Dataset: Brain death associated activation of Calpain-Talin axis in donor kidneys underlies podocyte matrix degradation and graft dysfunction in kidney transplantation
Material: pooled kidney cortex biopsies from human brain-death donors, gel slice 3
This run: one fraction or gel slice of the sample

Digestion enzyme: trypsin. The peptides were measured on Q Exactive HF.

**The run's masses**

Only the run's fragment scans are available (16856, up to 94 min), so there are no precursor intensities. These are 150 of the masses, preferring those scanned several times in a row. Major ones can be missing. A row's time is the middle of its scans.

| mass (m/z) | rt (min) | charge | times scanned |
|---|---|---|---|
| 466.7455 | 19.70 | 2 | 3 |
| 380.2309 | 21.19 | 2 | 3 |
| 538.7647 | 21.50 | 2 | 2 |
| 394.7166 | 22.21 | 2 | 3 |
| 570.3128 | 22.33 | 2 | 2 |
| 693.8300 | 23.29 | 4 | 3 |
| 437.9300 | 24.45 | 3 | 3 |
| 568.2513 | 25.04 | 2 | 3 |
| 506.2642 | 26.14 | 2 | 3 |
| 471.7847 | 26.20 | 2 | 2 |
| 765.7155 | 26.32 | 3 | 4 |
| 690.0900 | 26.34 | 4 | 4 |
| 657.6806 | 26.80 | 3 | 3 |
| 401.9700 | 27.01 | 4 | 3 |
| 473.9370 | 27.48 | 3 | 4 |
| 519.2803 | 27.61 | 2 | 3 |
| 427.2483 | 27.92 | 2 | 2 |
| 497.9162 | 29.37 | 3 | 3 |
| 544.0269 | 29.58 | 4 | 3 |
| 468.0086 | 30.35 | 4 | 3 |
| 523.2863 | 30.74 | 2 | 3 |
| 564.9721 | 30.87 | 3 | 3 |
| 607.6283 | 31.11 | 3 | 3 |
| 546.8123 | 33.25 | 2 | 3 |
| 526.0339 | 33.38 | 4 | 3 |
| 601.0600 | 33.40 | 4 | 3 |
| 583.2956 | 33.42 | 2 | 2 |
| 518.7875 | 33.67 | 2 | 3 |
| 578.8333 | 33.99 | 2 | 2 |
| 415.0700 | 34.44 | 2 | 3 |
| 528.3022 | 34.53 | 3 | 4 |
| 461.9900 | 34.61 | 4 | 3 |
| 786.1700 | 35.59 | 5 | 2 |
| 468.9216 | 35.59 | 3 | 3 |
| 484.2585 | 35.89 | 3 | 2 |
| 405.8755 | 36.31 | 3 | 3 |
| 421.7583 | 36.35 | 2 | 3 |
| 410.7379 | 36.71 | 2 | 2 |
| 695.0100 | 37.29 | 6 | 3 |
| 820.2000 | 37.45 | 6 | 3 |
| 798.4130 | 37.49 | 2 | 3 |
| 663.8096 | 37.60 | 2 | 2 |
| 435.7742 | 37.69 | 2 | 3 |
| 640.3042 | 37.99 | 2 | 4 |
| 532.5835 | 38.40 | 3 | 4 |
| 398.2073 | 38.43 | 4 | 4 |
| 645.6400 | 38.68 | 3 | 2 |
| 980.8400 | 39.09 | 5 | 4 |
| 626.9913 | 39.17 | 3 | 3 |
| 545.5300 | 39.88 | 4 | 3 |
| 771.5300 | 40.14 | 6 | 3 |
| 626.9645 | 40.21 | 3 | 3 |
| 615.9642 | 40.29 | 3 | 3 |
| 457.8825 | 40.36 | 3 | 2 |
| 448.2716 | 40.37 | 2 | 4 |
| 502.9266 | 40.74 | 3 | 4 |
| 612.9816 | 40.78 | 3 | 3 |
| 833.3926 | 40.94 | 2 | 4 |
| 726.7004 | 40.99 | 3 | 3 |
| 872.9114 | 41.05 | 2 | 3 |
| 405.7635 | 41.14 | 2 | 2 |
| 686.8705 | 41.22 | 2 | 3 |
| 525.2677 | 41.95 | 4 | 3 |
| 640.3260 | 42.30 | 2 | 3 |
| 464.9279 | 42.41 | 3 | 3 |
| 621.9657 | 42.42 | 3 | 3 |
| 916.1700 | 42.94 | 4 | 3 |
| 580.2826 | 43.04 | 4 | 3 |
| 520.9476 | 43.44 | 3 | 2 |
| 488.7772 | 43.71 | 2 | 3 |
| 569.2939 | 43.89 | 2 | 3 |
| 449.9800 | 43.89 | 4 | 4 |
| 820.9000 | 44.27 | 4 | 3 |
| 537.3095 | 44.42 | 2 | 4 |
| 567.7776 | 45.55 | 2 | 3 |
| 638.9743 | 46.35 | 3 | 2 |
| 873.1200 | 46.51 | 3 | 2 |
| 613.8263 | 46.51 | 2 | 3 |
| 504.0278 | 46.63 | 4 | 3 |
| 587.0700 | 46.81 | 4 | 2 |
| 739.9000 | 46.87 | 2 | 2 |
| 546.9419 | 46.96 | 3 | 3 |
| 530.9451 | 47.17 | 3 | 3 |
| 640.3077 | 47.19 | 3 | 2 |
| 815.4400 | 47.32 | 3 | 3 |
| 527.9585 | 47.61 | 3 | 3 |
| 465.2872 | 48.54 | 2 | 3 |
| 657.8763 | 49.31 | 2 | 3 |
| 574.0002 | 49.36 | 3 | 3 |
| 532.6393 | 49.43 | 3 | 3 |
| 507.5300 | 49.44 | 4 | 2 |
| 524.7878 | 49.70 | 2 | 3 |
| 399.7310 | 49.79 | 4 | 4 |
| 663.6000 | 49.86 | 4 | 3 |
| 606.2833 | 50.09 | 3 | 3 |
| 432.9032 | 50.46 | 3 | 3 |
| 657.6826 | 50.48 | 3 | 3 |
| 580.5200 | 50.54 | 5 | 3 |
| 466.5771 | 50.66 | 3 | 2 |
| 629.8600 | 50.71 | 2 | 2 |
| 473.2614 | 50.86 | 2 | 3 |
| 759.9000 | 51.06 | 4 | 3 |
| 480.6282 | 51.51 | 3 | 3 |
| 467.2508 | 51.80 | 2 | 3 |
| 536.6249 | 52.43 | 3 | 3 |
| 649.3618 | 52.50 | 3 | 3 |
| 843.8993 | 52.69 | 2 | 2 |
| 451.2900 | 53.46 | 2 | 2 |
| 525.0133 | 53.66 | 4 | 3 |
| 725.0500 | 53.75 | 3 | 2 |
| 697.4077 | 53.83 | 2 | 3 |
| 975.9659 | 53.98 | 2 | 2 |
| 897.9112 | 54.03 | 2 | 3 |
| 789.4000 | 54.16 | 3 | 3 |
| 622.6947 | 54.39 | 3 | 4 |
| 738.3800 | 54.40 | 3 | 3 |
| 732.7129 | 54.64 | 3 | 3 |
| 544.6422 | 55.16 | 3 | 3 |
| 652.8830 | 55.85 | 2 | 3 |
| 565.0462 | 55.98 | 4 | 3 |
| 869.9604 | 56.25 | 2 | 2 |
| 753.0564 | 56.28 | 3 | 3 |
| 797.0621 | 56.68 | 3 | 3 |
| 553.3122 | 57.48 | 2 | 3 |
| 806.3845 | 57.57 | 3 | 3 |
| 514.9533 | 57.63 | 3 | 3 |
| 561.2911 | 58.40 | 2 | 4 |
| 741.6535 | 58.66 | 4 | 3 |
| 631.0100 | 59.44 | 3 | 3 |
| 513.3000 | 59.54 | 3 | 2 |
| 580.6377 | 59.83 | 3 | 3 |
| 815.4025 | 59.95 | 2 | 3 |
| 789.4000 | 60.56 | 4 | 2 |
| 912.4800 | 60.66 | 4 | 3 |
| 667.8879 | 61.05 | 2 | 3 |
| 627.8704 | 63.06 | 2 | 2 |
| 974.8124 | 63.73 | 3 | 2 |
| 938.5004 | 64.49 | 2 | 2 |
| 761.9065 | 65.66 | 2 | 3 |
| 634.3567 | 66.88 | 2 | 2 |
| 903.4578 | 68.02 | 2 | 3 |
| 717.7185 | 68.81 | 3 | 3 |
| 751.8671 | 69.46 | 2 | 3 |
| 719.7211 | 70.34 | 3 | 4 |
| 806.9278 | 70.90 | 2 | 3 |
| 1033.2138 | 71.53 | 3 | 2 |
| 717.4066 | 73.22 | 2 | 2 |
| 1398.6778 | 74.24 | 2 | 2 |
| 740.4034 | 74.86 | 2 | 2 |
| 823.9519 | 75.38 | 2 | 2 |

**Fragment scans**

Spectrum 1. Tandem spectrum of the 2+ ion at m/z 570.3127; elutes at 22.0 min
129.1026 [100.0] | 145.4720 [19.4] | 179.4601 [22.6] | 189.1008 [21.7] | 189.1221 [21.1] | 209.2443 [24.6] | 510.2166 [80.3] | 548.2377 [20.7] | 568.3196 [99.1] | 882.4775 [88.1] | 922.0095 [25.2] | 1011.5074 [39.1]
Peak labels: 568.3196 y5, 882.4775 y9, 1011.5074 y10
Plausible peptides:
- KEGGSLPPQAR: 0.90
Protein: Basement membrane-specific heparan sulfate proteoglycan core protein (HSPG2, P98160)

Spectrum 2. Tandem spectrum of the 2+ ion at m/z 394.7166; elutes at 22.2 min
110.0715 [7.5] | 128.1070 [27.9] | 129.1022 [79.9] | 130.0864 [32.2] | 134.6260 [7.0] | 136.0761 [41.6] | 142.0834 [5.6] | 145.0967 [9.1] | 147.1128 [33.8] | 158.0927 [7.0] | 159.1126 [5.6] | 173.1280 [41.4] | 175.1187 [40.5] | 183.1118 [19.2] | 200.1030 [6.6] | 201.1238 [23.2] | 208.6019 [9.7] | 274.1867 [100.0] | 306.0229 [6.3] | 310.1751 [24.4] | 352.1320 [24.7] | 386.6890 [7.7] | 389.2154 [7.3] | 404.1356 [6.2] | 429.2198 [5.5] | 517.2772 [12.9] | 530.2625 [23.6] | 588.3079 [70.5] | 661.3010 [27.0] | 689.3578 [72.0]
Peak labels: 274.1867 y2, 689.3578 y6, 588.3079 y5, 173.1280 a2, 175.1187 y1, 201.1238 b2, 183.1118 b2-H2O, 517.2772 y4, 389.2154 y3, 158.0927 y1-NH3, 200.1030 internal AQ
Plausible peptides:
- VTAQDVR: 0.99
Protein: Moesin (MSN, P26038)

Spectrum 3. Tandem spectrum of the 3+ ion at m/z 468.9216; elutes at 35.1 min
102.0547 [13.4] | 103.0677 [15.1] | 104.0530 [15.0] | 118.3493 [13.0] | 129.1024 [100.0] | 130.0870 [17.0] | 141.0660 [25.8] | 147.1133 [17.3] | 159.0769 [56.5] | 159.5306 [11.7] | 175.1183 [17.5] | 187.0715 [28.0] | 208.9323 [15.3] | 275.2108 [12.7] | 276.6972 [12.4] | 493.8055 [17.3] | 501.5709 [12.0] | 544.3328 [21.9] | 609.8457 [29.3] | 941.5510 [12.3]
Peak labels: 129.1024 y1-H2O, 159.0769 a2, 609.8457 y10^2, 187.0715 b2, 544.3328 y9^2, 493.8055 y8^2, 147.1133 y1, 130.0870 y1-NH3, 104.0530 imm M, 102.0547 imm E, 275.2108 y2
Plausible peptides:
- GEMTALREELKK: 0.90
Protein: Cytoplasmic dynein 1 heavy chain 1 (DYNC1H1, Q14204)

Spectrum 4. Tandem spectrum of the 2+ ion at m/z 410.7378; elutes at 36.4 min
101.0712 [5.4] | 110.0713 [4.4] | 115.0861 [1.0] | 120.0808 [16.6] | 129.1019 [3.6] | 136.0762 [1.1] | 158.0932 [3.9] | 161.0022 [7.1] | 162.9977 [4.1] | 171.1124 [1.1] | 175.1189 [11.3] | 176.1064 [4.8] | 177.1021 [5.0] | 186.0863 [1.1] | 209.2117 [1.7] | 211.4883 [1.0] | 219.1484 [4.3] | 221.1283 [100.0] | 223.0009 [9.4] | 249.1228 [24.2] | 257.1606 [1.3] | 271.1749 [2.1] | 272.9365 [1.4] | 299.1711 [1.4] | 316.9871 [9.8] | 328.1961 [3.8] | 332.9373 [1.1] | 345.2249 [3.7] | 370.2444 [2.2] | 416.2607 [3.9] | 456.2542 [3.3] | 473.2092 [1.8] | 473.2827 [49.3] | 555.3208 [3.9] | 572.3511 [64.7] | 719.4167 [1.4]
Peak labels: 221.1283 a2, 572.3511 y6, 473.2827 y5, 249.1228 b2, 120.0808 imm F, 175.1189 y1, 555.3208 y6-NH3, 158.0932 y1-NH3, 416.2607 y4, 328.1961 y3-NH3, 345.2249 y3, 456.2542 y5-NH3, 271.1749 y2-NH3, 299.1711 internal GAGL, 719.4167 y7, 186.0863 internal GAG, 171.1124 internal GL
Plausible peptides:
- TFVGAGLR: 0.99
Protein: Agrin (AGRN, O00468)

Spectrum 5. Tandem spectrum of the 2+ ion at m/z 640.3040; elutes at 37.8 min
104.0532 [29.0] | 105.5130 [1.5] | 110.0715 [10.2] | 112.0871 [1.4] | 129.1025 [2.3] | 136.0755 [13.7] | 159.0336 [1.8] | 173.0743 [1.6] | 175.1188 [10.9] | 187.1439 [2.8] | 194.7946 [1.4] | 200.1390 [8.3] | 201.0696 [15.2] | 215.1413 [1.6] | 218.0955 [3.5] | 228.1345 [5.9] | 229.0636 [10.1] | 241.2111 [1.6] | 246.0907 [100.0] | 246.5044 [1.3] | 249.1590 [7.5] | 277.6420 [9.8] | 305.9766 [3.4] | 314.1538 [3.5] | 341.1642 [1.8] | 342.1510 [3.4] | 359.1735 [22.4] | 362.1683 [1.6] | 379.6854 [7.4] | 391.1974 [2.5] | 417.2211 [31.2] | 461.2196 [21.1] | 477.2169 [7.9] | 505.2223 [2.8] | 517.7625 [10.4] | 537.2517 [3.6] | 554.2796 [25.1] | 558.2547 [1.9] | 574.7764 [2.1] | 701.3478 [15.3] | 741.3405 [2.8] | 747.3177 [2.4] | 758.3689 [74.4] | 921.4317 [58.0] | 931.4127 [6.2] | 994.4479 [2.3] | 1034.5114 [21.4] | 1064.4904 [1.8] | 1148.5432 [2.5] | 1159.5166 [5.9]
Peak labels: 246.0907 b2, 758.3689 y7, 921.4317 y8, 417.2211 y4, 104.0532 imm M, 554.2796 y5, 359.1735 b3, 1034.5114 y9, 461.2196 y8^2, 701.3478 y6, 136.0755 imm Y, 175.1188 y1, 517.7625 y9^2, 110.0715 imm H, 229.0636 b2-NH3, 277.6420 y5^2, 200.1390 internal NL-CO, 379.6854 y7^2, 228.1345 internal NL, 537.2517 y5-NH3, 218.0955 a2, 342.1510 b3-NH3, 505.2223 internal YGFH, 741.3405 y7-NH3, 391.1974 internal NLY, 574.7764 y10^2, 341.1642 b3-H2O, 112.0871 imm R-NH3
Plausible peptides:
- MNLYGFHGGQR: 0.99
Protein: Tenascin-X (TNXB, P22105)

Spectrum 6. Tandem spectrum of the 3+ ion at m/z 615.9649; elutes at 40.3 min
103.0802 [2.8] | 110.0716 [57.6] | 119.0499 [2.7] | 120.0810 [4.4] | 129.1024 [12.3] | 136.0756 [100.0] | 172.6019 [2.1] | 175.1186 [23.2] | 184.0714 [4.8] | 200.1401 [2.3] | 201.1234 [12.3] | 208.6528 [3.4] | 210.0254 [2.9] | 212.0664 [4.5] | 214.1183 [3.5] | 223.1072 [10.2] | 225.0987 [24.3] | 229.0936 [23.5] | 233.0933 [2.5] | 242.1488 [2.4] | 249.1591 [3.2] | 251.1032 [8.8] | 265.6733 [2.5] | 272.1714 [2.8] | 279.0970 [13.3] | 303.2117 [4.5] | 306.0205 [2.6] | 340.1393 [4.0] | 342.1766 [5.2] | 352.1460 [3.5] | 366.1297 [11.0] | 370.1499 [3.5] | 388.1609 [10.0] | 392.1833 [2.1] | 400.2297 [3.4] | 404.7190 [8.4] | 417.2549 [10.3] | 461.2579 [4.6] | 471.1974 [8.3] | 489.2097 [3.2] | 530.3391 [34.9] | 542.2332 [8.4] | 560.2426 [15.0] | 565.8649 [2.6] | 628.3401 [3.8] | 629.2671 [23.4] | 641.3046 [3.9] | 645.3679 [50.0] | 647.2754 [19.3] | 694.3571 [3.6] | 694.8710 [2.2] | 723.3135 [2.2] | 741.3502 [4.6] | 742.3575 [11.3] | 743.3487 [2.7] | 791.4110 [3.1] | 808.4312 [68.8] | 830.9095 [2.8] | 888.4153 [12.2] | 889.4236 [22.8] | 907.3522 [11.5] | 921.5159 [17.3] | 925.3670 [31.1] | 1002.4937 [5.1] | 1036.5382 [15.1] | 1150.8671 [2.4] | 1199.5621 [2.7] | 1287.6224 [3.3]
Peak labels: 136.0756 imm Y, 808.4312 y6, 110.0716 imm H, 645.3679 y5, 530.3391 y4, 925.3670 b8, 225.0987 b2, 629.2671 b6-H2O, 175.1186 y1, 647.2754 b6, 921.5159 y7, 1036.5382 y8, 560.2426 b5, 279.0970 internal YD, 907.3522 b8-H2O, 366.1297 internal SYD, 417.2549 y3, 223.1072 internal SY-CO, 388.1609 b3, 251.1032 internal SY, 404.7190 y6^2, 542.2332 b5-H2O, 471.1974 b4-H2O, 461.2579 y7^2, 303.2117 y2, 628.3401 y5-NH3, 370.1499 b3-H2O, 400.2297 y3-NH3, 489.2097 b4, 791.4110 y6-NH3, 233.0933 internal SY-H2O, 265.6733 y4^2, 392.1833 internal YDI
Plausible peptides:
- HSYTASYDIYDLNKR: 0.99
Protein: Dipeptidyl peptidase 4 (DPP4, P27487)

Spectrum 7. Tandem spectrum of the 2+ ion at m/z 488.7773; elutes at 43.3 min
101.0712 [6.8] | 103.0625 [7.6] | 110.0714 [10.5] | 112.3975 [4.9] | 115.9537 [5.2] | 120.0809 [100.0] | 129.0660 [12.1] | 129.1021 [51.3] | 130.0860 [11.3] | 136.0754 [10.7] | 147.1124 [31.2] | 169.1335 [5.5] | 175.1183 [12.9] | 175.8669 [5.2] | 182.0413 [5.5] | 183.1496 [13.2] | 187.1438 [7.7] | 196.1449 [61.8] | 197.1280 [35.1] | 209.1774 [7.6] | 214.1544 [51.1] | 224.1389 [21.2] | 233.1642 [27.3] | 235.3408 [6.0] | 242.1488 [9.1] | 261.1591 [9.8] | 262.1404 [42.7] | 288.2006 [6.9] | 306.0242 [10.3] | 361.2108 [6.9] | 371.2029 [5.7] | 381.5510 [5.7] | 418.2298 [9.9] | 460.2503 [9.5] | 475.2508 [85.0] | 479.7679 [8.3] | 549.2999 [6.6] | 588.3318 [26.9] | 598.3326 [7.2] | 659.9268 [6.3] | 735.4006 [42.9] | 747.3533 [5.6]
Peak labels: 120.0809 imm F, 475.2508 y5, 129.1021 y1-H2O, 214.1544 a2, 735.4006 y7, 262.1404 y2, 147.1124 y1, 233.1642 internal IF-CO, 588.3318 y6, 224.1389 b2-H2O, 130.0860 y1-NH3, 418.2298 y4, 261.1591 internal IF, 242.1488 b2, 479.7679 parent-H2O^2, 598.3326 b6-H2O, 361.2108 y3, 101.0712 a1, 371.2029 b3-H2O
Plausible peptides:
- QIFLGGVDK: 0.99
Protein: ADP/ATP translocase 3 (SLC25A6, P12236) (or a close relative)

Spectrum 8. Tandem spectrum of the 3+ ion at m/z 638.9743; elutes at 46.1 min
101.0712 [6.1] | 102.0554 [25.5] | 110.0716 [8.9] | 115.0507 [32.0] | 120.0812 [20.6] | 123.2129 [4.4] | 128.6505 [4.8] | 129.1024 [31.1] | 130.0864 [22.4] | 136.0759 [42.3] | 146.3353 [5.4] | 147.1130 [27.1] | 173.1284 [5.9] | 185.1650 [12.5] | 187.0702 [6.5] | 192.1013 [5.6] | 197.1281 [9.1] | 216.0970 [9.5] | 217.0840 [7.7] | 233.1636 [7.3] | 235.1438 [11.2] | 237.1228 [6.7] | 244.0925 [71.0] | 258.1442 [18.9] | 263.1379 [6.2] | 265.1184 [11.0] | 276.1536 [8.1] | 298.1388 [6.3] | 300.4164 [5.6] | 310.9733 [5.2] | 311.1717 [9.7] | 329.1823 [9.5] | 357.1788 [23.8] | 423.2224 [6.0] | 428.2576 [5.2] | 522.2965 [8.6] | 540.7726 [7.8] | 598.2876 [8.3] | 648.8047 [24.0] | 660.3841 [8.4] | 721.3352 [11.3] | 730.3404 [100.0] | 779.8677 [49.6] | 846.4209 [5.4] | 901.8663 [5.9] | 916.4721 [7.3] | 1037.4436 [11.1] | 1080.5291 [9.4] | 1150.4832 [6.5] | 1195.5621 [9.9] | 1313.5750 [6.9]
Peak labels: 730.3404 y12^2, 244.0925 b3, 779.8677 y13^2, 136.0759 imm Y, 115.0507 b2, 129.1024 y1-H2O, 147.1130 y1, 102.0554 imm E, 648.8047 y11^2, 357.1788 b4, 130.0864 y1-NH3, 120.0812 imm F, 258.1442 y2-H2O, 721.3352 y12-H2O^2, 235.1438 internal VY-CO, 265.1184 internal YT, 1195.5621 y10, 216.0970 a3, 329.1823 a4, 1080.5291 y9, 522.2965 y4, 598.2876 y10^2, 276.1536 y2, 540.7726 y9^2, 217.0840 internal TD, 237.1228 internal YT-CO, 187.0702 internal GE, 263.1379 internal VY, 423.2224 y3
Plausible peptides:
- GGELVYTDSEARDVFEK: 0.99
Protein: Plectin (PLEC, Q15149)

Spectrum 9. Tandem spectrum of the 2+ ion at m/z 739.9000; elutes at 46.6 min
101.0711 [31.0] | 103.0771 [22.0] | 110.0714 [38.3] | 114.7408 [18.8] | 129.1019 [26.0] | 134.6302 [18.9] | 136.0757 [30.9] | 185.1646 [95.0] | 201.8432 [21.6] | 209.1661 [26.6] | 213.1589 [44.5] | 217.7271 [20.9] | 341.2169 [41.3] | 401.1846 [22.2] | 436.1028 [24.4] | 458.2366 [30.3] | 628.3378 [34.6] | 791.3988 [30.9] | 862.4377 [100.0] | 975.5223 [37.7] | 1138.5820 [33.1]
Peak labels: 862.4377 y8, 185.1646 a2, 213.1589 b2, 341.2169 b3, 110.0714 imm H, 975.5223 y9, 628.3378 y6, 1138.5820 y10, 101.0711 imm Q, 136.0757 imm Y, 791.3988 y7, 458.2366 y4, 129.1019 y1-H2O
Plausible peptides:
- VIQYLAYVASSHK: 0.90
Protein: Myosin-9 (MYH9, P35579)

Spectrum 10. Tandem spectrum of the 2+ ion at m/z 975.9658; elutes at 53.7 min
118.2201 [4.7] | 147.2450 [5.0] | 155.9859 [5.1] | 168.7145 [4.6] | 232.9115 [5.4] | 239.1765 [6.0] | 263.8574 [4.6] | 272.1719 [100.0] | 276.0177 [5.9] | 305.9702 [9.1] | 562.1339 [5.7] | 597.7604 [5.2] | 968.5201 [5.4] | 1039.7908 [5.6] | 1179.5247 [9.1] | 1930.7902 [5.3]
Peak labels: 272.1719 y2, 1179.5247 y10
Plausible peptides:
- IGTDGTQVAMVQFTDDPR: 0.60
Protein: Collagen alpha-1(XIV) chain (COL14A1, Q05707), if the peptide is right

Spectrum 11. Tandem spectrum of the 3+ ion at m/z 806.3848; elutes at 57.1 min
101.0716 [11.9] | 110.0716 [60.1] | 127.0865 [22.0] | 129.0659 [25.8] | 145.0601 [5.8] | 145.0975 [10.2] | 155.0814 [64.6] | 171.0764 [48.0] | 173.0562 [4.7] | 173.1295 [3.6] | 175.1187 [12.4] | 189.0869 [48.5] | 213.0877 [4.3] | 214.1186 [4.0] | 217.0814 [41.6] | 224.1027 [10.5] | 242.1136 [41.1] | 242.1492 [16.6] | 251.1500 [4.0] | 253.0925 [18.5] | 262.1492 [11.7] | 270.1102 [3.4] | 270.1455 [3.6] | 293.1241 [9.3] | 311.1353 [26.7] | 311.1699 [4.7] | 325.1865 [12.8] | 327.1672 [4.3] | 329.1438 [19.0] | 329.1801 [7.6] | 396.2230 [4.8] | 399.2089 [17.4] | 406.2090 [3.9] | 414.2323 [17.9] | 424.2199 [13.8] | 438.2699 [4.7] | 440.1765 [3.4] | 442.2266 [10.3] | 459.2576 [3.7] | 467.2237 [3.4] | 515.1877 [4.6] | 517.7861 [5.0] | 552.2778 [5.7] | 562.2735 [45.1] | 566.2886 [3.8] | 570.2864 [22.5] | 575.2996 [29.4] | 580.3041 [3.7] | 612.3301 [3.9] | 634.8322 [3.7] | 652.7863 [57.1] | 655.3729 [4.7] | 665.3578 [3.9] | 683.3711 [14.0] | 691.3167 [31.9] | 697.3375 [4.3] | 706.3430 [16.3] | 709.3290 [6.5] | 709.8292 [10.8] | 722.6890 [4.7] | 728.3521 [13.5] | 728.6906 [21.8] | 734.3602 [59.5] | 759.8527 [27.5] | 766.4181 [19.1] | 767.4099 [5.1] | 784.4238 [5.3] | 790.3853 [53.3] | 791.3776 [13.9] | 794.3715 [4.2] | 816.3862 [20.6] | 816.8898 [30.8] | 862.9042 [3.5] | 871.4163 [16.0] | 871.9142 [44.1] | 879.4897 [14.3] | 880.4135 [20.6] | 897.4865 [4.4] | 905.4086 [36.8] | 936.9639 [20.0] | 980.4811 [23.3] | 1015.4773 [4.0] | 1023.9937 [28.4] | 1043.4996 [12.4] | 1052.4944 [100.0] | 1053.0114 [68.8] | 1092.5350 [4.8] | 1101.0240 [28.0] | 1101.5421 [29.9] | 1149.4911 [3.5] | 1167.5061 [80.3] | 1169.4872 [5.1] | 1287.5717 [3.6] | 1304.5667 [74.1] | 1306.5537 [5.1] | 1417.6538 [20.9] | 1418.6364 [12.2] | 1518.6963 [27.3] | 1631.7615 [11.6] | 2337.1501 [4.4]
Peak labels: 1167.5061 y9, 1304.5667 y10, 155.0814 internal PG, 110.0716 imm H, 734.3602 y19^3, 652.7863 y10^2, 790.3853 y6, 189.0869 a2, 562.2735 y4, 871.9142 y14-NH3^2, 217.0814 b2, 242.1136 internal PGS, 905.4086 y7, 691.3167 y5, 816.8898 y13^2 13C, 1023.9937 y17^2, 1101.0240 y19^2, 759.8527 y12^2, 1518.6963 y12, 980.4811 y16^2, 570.2864 internal PGSSIQ, 127.0865 internal PG-CO, 1417.6538 y11, 816.3862 y13^2, 880.4135 y14^2, 936.9639 y15^2, 329.1438 internal PGSS, 253.0925 internal HD, 399.2089 y3, 242.1492 internal IQ, 871.4163 y14-H2O^2, 175.1187 y1, 1043.4996 y18-H2O^2, 101.0716 imm Q, 262.1492 y2, 1631.7615 y13, 709.8292 y11^2 13C, 224.1027 internal PGS-H2O, 442.2266 internal PGSSI, 329.1801 internal SIQ, 709.3290 y11^2, 145.0601 internal GS, 311.1699 internal SIQ-H2O, 515.1877 internal HDFD, 213.0877 internal DP, 251.1500 internal IH, 1015.4773 y17-NH3^2, 1149.4911 y9-H2O, 440.1765 b5-H2O, 467.2237 internal TIHD, 270.1102 internal DPG
Plausible peptides:
- TDPGSSIQLTIHDFDVEYHSR: 0.99
Protein: Cubilin (CUBN, O60494)

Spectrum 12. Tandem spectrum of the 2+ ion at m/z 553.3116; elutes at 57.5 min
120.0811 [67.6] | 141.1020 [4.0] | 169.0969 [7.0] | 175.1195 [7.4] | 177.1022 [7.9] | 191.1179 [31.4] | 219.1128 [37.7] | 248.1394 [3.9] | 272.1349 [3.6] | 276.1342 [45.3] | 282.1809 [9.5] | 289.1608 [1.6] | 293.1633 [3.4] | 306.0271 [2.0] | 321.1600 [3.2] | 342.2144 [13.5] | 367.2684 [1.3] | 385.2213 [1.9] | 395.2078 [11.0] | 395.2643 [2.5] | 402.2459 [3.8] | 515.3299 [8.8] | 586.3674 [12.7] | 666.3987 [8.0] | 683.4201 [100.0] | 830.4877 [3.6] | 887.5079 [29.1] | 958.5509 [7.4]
Peak labels: 683.4201 y6, 120.0811 imm F, 276.1342 b3, 219.1128 b2, 191.1179 a2, 887.5079 y8, 342.2144 y6^2, 586.3674 y5, 282.1809 internal PAL, 515.3299 y4, 666.3987 y6-NH3, 958.5509 y9, 175.1195 y1, 169.0969 internal PA, 141.1020 internal PA-CO, 248.1394 a3, 402.2459 y3, 830.4877 y7, 272.1349 y2-NH3, 395.2643 internal PALI, 385.2213 y3-NH3, 289.1608 y2
Plausible peptides:
- FAGFPALINR: 0.99
Protein: Maltase-glucoamylase (MGAM, O43451)

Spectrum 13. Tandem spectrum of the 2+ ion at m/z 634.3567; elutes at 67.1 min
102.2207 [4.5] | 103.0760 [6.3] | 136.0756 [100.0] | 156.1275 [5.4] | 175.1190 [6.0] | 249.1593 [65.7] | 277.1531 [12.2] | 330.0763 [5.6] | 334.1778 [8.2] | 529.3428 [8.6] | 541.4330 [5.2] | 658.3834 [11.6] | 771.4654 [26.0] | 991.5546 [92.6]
Peak labels: 136.0756 imm Y, 991.5546 y8, 249.1593 a2, 771.4654 y6, 277.1531 b2, 658.3834 y5, 529.3428 y4, 334.1778 b3, 175.1190 y1
Plausible peptides:
- YLGYLEQLLR: 0.99
Protein: Alpha-S1-casein (CSN1S1, P02662, Bos taurus), a common contaminant

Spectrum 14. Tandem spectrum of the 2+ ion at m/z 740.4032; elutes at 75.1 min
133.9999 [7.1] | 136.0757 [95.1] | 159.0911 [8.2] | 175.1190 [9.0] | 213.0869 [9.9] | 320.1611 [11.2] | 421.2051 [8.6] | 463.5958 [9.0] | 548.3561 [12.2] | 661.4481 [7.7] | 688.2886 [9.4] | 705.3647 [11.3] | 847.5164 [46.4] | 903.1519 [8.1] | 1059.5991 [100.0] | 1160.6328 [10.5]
Peak labels: 1059.5991 y8, 136.0757 imm Y, 847.5164 y6, 548.3561 y4, 320.1611 b3, 1160.6328 y9, 213.0869 internal PD, 175.1190 y1, 421.2051 b4, 159.0911 imm W, 661.4481 y5
Plausible peptides:
- VGYTPDWIFLLR: 0.99
Protein: Clathrin heavy chain 1 (CLTC, Q00610) (or a close relative)

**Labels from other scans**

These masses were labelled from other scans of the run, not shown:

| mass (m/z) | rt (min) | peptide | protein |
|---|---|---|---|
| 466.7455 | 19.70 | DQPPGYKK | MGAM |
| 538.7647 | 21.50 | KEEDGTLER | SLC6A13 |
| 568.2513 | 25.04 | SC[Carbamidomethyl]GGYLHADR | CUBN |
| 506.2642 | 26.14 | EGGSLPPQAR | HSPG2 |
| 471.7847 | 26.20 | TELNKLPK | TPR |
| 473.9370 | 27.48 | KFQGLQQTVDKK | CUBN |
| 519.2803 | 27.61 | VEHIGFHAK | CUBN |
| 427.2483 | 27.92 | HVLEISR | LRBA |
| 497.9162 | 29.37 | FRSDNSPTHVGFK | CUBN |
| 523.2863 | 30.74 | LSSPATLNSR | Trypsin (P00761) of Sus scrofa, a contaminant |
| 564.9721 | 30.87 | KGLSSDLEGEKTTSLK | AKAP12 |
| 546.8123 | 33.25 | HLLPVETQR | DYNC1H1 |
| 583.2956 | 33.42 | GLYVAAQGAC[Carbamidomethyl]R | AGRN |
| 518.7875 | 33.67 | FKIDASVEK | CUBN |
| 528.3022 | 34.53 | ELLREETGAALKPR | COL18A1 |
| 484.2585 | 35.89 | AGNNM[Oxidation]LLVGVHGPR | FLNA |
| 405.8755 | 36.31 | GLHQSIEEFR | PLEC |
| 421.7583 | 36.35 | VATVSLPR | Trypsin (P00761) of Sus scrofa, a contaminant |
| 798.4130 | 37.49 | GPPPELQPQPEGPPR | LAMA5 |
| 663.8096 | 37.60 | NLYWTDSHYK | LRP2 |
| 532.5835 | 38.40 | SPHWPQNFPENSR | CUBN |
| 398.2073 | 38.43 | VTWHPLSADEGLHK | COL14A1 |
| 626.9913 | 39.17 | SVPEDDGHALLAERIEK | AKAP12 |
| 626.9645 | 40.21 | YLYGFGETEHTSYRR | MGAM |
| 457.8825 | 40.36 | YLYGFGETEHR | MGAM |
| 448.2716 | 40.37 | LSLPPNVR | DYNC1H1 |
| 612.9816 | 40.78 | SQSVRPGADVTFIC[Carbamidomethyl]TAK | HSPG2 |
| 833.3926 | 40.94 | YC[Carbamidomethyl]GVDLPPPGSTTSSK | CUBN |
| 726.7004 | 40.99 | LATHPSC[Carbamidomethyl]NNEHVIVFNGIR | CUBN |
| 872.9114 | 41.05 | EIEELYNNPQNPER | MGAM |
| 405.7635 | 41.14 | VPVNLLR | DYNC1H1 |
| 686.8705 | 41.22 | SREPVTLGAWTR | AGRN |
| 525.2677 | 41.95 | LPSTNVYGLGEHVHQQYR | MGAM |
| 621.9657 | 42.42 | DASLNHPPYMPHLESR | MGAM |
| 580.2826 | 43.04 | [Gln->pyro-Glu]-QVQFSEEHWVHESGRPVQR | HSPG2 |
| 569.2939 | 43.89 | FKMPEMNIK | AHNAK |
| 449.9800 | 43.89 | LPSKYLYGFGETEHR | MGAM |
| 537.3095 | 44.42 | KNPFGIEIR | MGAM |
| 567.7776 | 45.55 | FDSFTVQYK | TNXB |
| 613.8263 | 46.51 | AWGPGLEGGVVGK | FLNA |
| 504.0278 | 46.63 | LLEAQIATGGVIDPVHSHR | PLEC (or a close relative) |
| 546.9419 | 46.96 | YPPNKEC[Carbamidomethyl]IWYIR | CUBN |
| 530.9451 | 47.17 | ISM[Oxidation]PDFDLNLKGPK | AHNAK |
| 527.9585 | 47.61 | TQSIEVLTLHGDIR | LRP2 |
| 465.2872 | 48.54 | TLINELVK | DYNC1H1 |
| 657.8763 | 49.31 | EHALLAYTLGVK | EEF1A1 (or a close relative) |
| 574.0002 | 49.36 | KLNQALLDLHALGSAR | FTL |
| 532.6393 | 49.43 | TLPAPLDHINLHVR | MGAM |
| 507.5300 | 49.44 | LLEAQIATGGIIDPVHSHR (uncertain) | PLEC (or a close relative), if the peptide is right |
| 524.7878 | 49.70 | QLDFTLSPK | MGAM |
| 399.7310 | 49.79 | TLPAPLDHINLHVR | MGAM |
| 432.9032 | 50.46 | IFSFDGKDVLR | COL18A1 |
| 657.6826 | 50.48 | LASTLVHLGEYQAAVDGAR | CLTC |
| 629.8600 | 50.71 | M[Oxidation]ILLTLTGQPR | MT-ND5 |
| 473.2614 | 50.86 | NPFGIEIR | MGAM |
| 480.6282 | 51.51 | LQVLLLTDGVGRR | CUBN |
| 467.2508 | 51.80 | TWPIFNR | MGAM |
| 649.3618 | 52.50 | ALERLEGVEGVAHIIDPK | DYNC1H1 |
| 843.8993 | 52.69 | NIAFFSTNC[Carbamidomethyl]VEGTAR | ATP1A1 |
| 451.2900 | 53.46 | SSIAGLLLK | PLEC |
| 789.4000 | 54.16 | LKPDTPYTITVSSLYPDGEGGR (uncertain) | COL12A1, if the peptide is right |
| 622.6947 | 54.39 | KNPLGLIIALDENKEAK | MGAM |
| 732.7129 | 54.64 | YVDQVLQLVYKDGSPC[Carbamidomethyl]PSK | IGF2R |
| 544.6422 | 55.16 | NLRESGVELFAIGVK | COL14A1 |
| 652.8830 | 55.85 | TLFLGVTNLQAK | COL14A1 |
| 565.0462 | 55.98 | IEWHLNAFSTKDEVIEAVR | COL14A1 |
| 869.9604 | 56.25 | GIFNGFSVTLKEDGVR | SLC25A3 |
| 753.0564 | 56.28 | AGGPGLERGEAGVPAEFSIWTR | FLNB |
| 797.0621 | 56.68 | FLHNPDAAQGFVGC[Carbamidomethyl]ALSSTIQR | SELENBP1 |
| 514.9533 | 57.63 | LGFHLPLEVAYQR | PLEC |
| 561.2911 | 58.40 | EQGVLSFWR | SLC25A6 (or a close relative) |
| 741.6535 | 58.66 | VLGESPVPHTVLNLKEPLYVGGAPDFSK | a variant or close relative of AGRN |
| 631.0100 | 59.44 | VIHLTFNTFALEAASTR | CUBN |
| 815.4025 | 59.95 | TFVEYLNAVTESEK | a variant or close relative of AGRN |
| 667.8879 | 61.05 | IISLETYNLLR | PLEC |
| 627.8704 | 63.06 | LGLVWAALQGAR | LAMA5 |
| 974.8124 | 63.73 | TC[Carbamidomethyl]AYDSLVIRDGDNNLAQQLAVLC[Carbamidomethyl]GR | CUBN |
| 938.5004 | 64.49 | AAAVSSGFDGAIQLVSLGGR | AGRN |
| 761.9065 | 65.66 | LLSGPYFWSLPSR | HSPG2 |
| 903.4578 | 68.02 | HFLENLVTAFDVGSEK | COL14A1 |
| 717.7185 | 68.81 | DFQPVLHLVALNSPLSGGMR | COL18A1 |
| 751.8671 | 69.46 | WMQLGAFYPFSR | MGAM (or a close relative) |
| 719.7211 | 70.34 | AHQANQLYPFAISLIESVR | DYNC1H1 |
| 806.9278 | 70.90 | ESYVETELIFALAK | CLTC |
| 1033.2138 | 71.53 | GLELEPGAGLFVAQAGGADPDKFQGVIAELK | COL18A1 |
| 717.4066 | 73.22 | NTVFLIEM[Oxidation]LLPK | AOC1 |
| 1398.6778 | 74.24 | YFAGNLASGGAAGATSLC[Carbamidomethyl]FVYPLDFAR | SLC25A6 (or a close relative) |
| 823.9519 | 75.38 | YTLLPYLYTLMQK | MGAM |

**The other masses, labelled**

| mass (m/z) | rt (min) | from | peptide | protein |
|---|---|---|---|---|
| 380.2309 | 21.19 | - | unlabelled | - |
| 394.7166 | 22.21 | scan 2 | VTAQDVR | MSN |
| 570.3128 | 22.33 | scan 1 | KEGGSLPPQAR | HSPG2 |
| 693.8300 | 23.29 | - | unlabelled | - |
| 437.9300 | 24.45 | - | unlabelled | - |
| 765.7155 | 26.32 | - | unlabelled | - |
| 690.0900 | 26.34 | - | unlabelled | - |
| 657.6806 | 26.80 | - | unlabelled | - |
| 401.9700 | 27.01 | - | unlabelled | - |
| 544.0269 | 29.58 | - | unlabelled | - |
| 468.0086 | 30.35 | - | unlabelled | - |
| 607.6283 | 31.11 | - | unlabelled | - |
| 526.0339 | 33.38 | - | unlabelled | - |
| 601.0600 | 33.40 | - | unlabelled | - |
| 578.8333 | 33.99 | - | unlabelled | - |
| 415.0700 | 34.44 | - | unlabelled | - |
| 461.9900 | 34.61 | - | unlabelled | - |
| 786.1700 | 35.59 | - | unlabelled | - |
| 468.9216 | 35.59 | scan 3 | GEMTALREELKK | DYNC1H1 |
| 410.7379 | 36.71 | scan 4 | TFVGAGLR | AGRN |
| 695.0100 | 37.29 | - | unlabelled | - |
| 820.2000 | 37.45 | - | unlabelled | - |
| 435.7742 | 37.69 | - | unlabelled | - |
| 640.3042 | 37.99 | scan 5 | MNLYGFHGGQR | TNXB |
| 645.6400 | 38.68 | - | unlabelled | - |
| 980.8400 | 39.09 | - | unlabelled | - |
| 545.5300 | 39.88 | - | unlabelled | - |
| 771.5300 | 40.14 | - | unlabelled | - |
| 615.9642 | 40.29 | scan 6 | HSYTASYDIYDLNKR | DPP4 |
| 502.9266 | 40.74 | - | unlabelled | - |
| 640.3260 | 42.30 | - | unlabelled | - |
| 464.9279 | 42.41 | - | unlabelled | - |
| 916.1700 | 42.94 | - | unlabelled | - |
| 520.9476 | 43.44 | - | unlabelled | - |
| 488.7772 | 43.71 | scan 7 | QIFLGGVDK | SLC25A6 (or a close relative) |
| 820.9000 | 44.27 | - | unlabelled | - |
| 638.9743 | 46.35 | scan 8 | GGELVYTDSEARDVFEK | PLEC |
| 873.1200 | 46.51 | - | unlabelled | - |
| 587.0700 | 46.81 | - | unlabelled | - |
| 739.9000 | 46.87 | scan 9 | VIQYLAYVASSHK | MYH9 |
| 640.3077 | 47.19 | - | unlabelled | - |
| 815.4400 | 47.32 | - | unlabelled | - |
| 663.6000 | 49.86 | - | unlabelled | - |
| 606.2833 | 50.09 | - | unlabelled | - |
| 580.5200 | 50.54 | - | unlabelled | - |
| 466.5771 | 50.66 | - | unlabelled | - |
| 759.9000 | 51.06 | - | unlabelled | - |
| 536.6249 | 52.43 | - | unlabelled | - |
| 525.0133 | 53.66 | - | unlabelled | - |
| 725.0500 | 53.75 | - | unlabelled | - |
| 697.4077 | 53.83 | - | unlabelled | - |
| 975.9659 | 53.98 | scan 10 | IGTDGTQVAMVQFTDDPR (uncertain) | COL14A1, if the peptide is right |
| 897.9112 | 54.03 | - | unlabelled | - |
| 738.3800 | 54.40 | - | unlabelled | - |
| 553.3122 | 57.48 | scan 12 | FAGFPALINR | MGAM |
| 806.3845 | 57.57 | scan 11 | TDPGSSIQLTIHDFDVEYHSR | CUBN |
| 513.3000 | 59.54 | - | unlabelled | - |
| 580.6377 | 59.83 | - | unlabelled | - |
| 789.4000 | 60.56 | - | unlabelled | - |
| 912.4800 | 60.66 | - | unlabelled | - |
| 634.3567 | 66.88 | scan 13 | YLGYLEQLLR | CSN1S1 of Bos taurus, a contaminant |
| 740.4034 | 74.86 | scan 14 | VGYTPDWIFLLR | CLTC (or a close relative) |

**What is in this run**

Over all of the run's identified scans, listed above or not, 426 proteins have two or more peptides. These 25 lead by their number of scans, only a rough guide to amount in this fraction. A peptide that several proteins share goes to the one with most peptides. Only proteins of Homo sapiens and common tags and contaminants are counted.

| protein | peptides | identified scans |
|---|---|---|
| Plectin (PLEC, Q15149) | 339 | 475 |
| Cytoplasmic dynein 1 heavy chain 1 (DYNC1H1, Q14204) | 194 | 270 |
| Neuroblast differentiation-associated protein AHNAK (AHNAK, Q09666) | 143 | 197 |
| Cubilin (CUBN, O60494) | 96 | 178 |
| DNA-dependent protein kinase catalytic subunit (PRKDC, P78527) | 130 | 157 |
| Maltase-glucoamylase (MGAM, O43451) | 64 | 141 |
| Basement membrane-specific heparan sulfate proteoglycan core protein (HSPG2, P98160) | 94 | 134 |
| Collagen alpha-1(XIV) chain (COL14A1, Q05707) | 72 | 131 |
| Clathrin heavy chain 1 (CLTC, Q00610) | 79 | 123 |
| Low-density lipoprotein receptor-related protein 2 (LRP2, P98164) | 85 | 114 |
| Utrophin (UTRN, P46939) | 91 | 112 |
| Collagen alpha-1(XII) chain (COL12A1, Q99715) | 91 | 104 |
| Myosin-9 (MYH9, P35579) | 82 | 102 |
| Filamin-B (FLNB, O75369) | 77 | 90 |
| Filamin-A (FLNA, P21333) | 71 | 89 |
| Tenascin-X (TNXB, P22105) | 69 | 88 |
| Lipopolysaccharide-responsive and beige-like anchor protein (LRBA, P50851) | 70 | 82 |
| Agrin (AGRN, O00468) | 51 | 74 |
| Collagen alpha-3(VI) chain (COL6A3, P12111) | 59 | 70 |
| NAD(P) transhydrogenase, mitochondrial (NNT, Q13423) | 47 | 70 |
| Talin-1 (TLN1, Q9Y490) | 62 | 69 |
| Nesprin-2 (SYNE2, Q8WXH0) | 66 | 67 |
| Laminin subunit alpha-5 (LAMA5, O15230) | 54 | 65 |
| Spectrin beta chain, non-erythrocytic 1 (SPTBN1, Q01082) | 55 | 62 |
| A-kinase anchor protein 12 (AKAP12, Q02952) | 44 | 58 |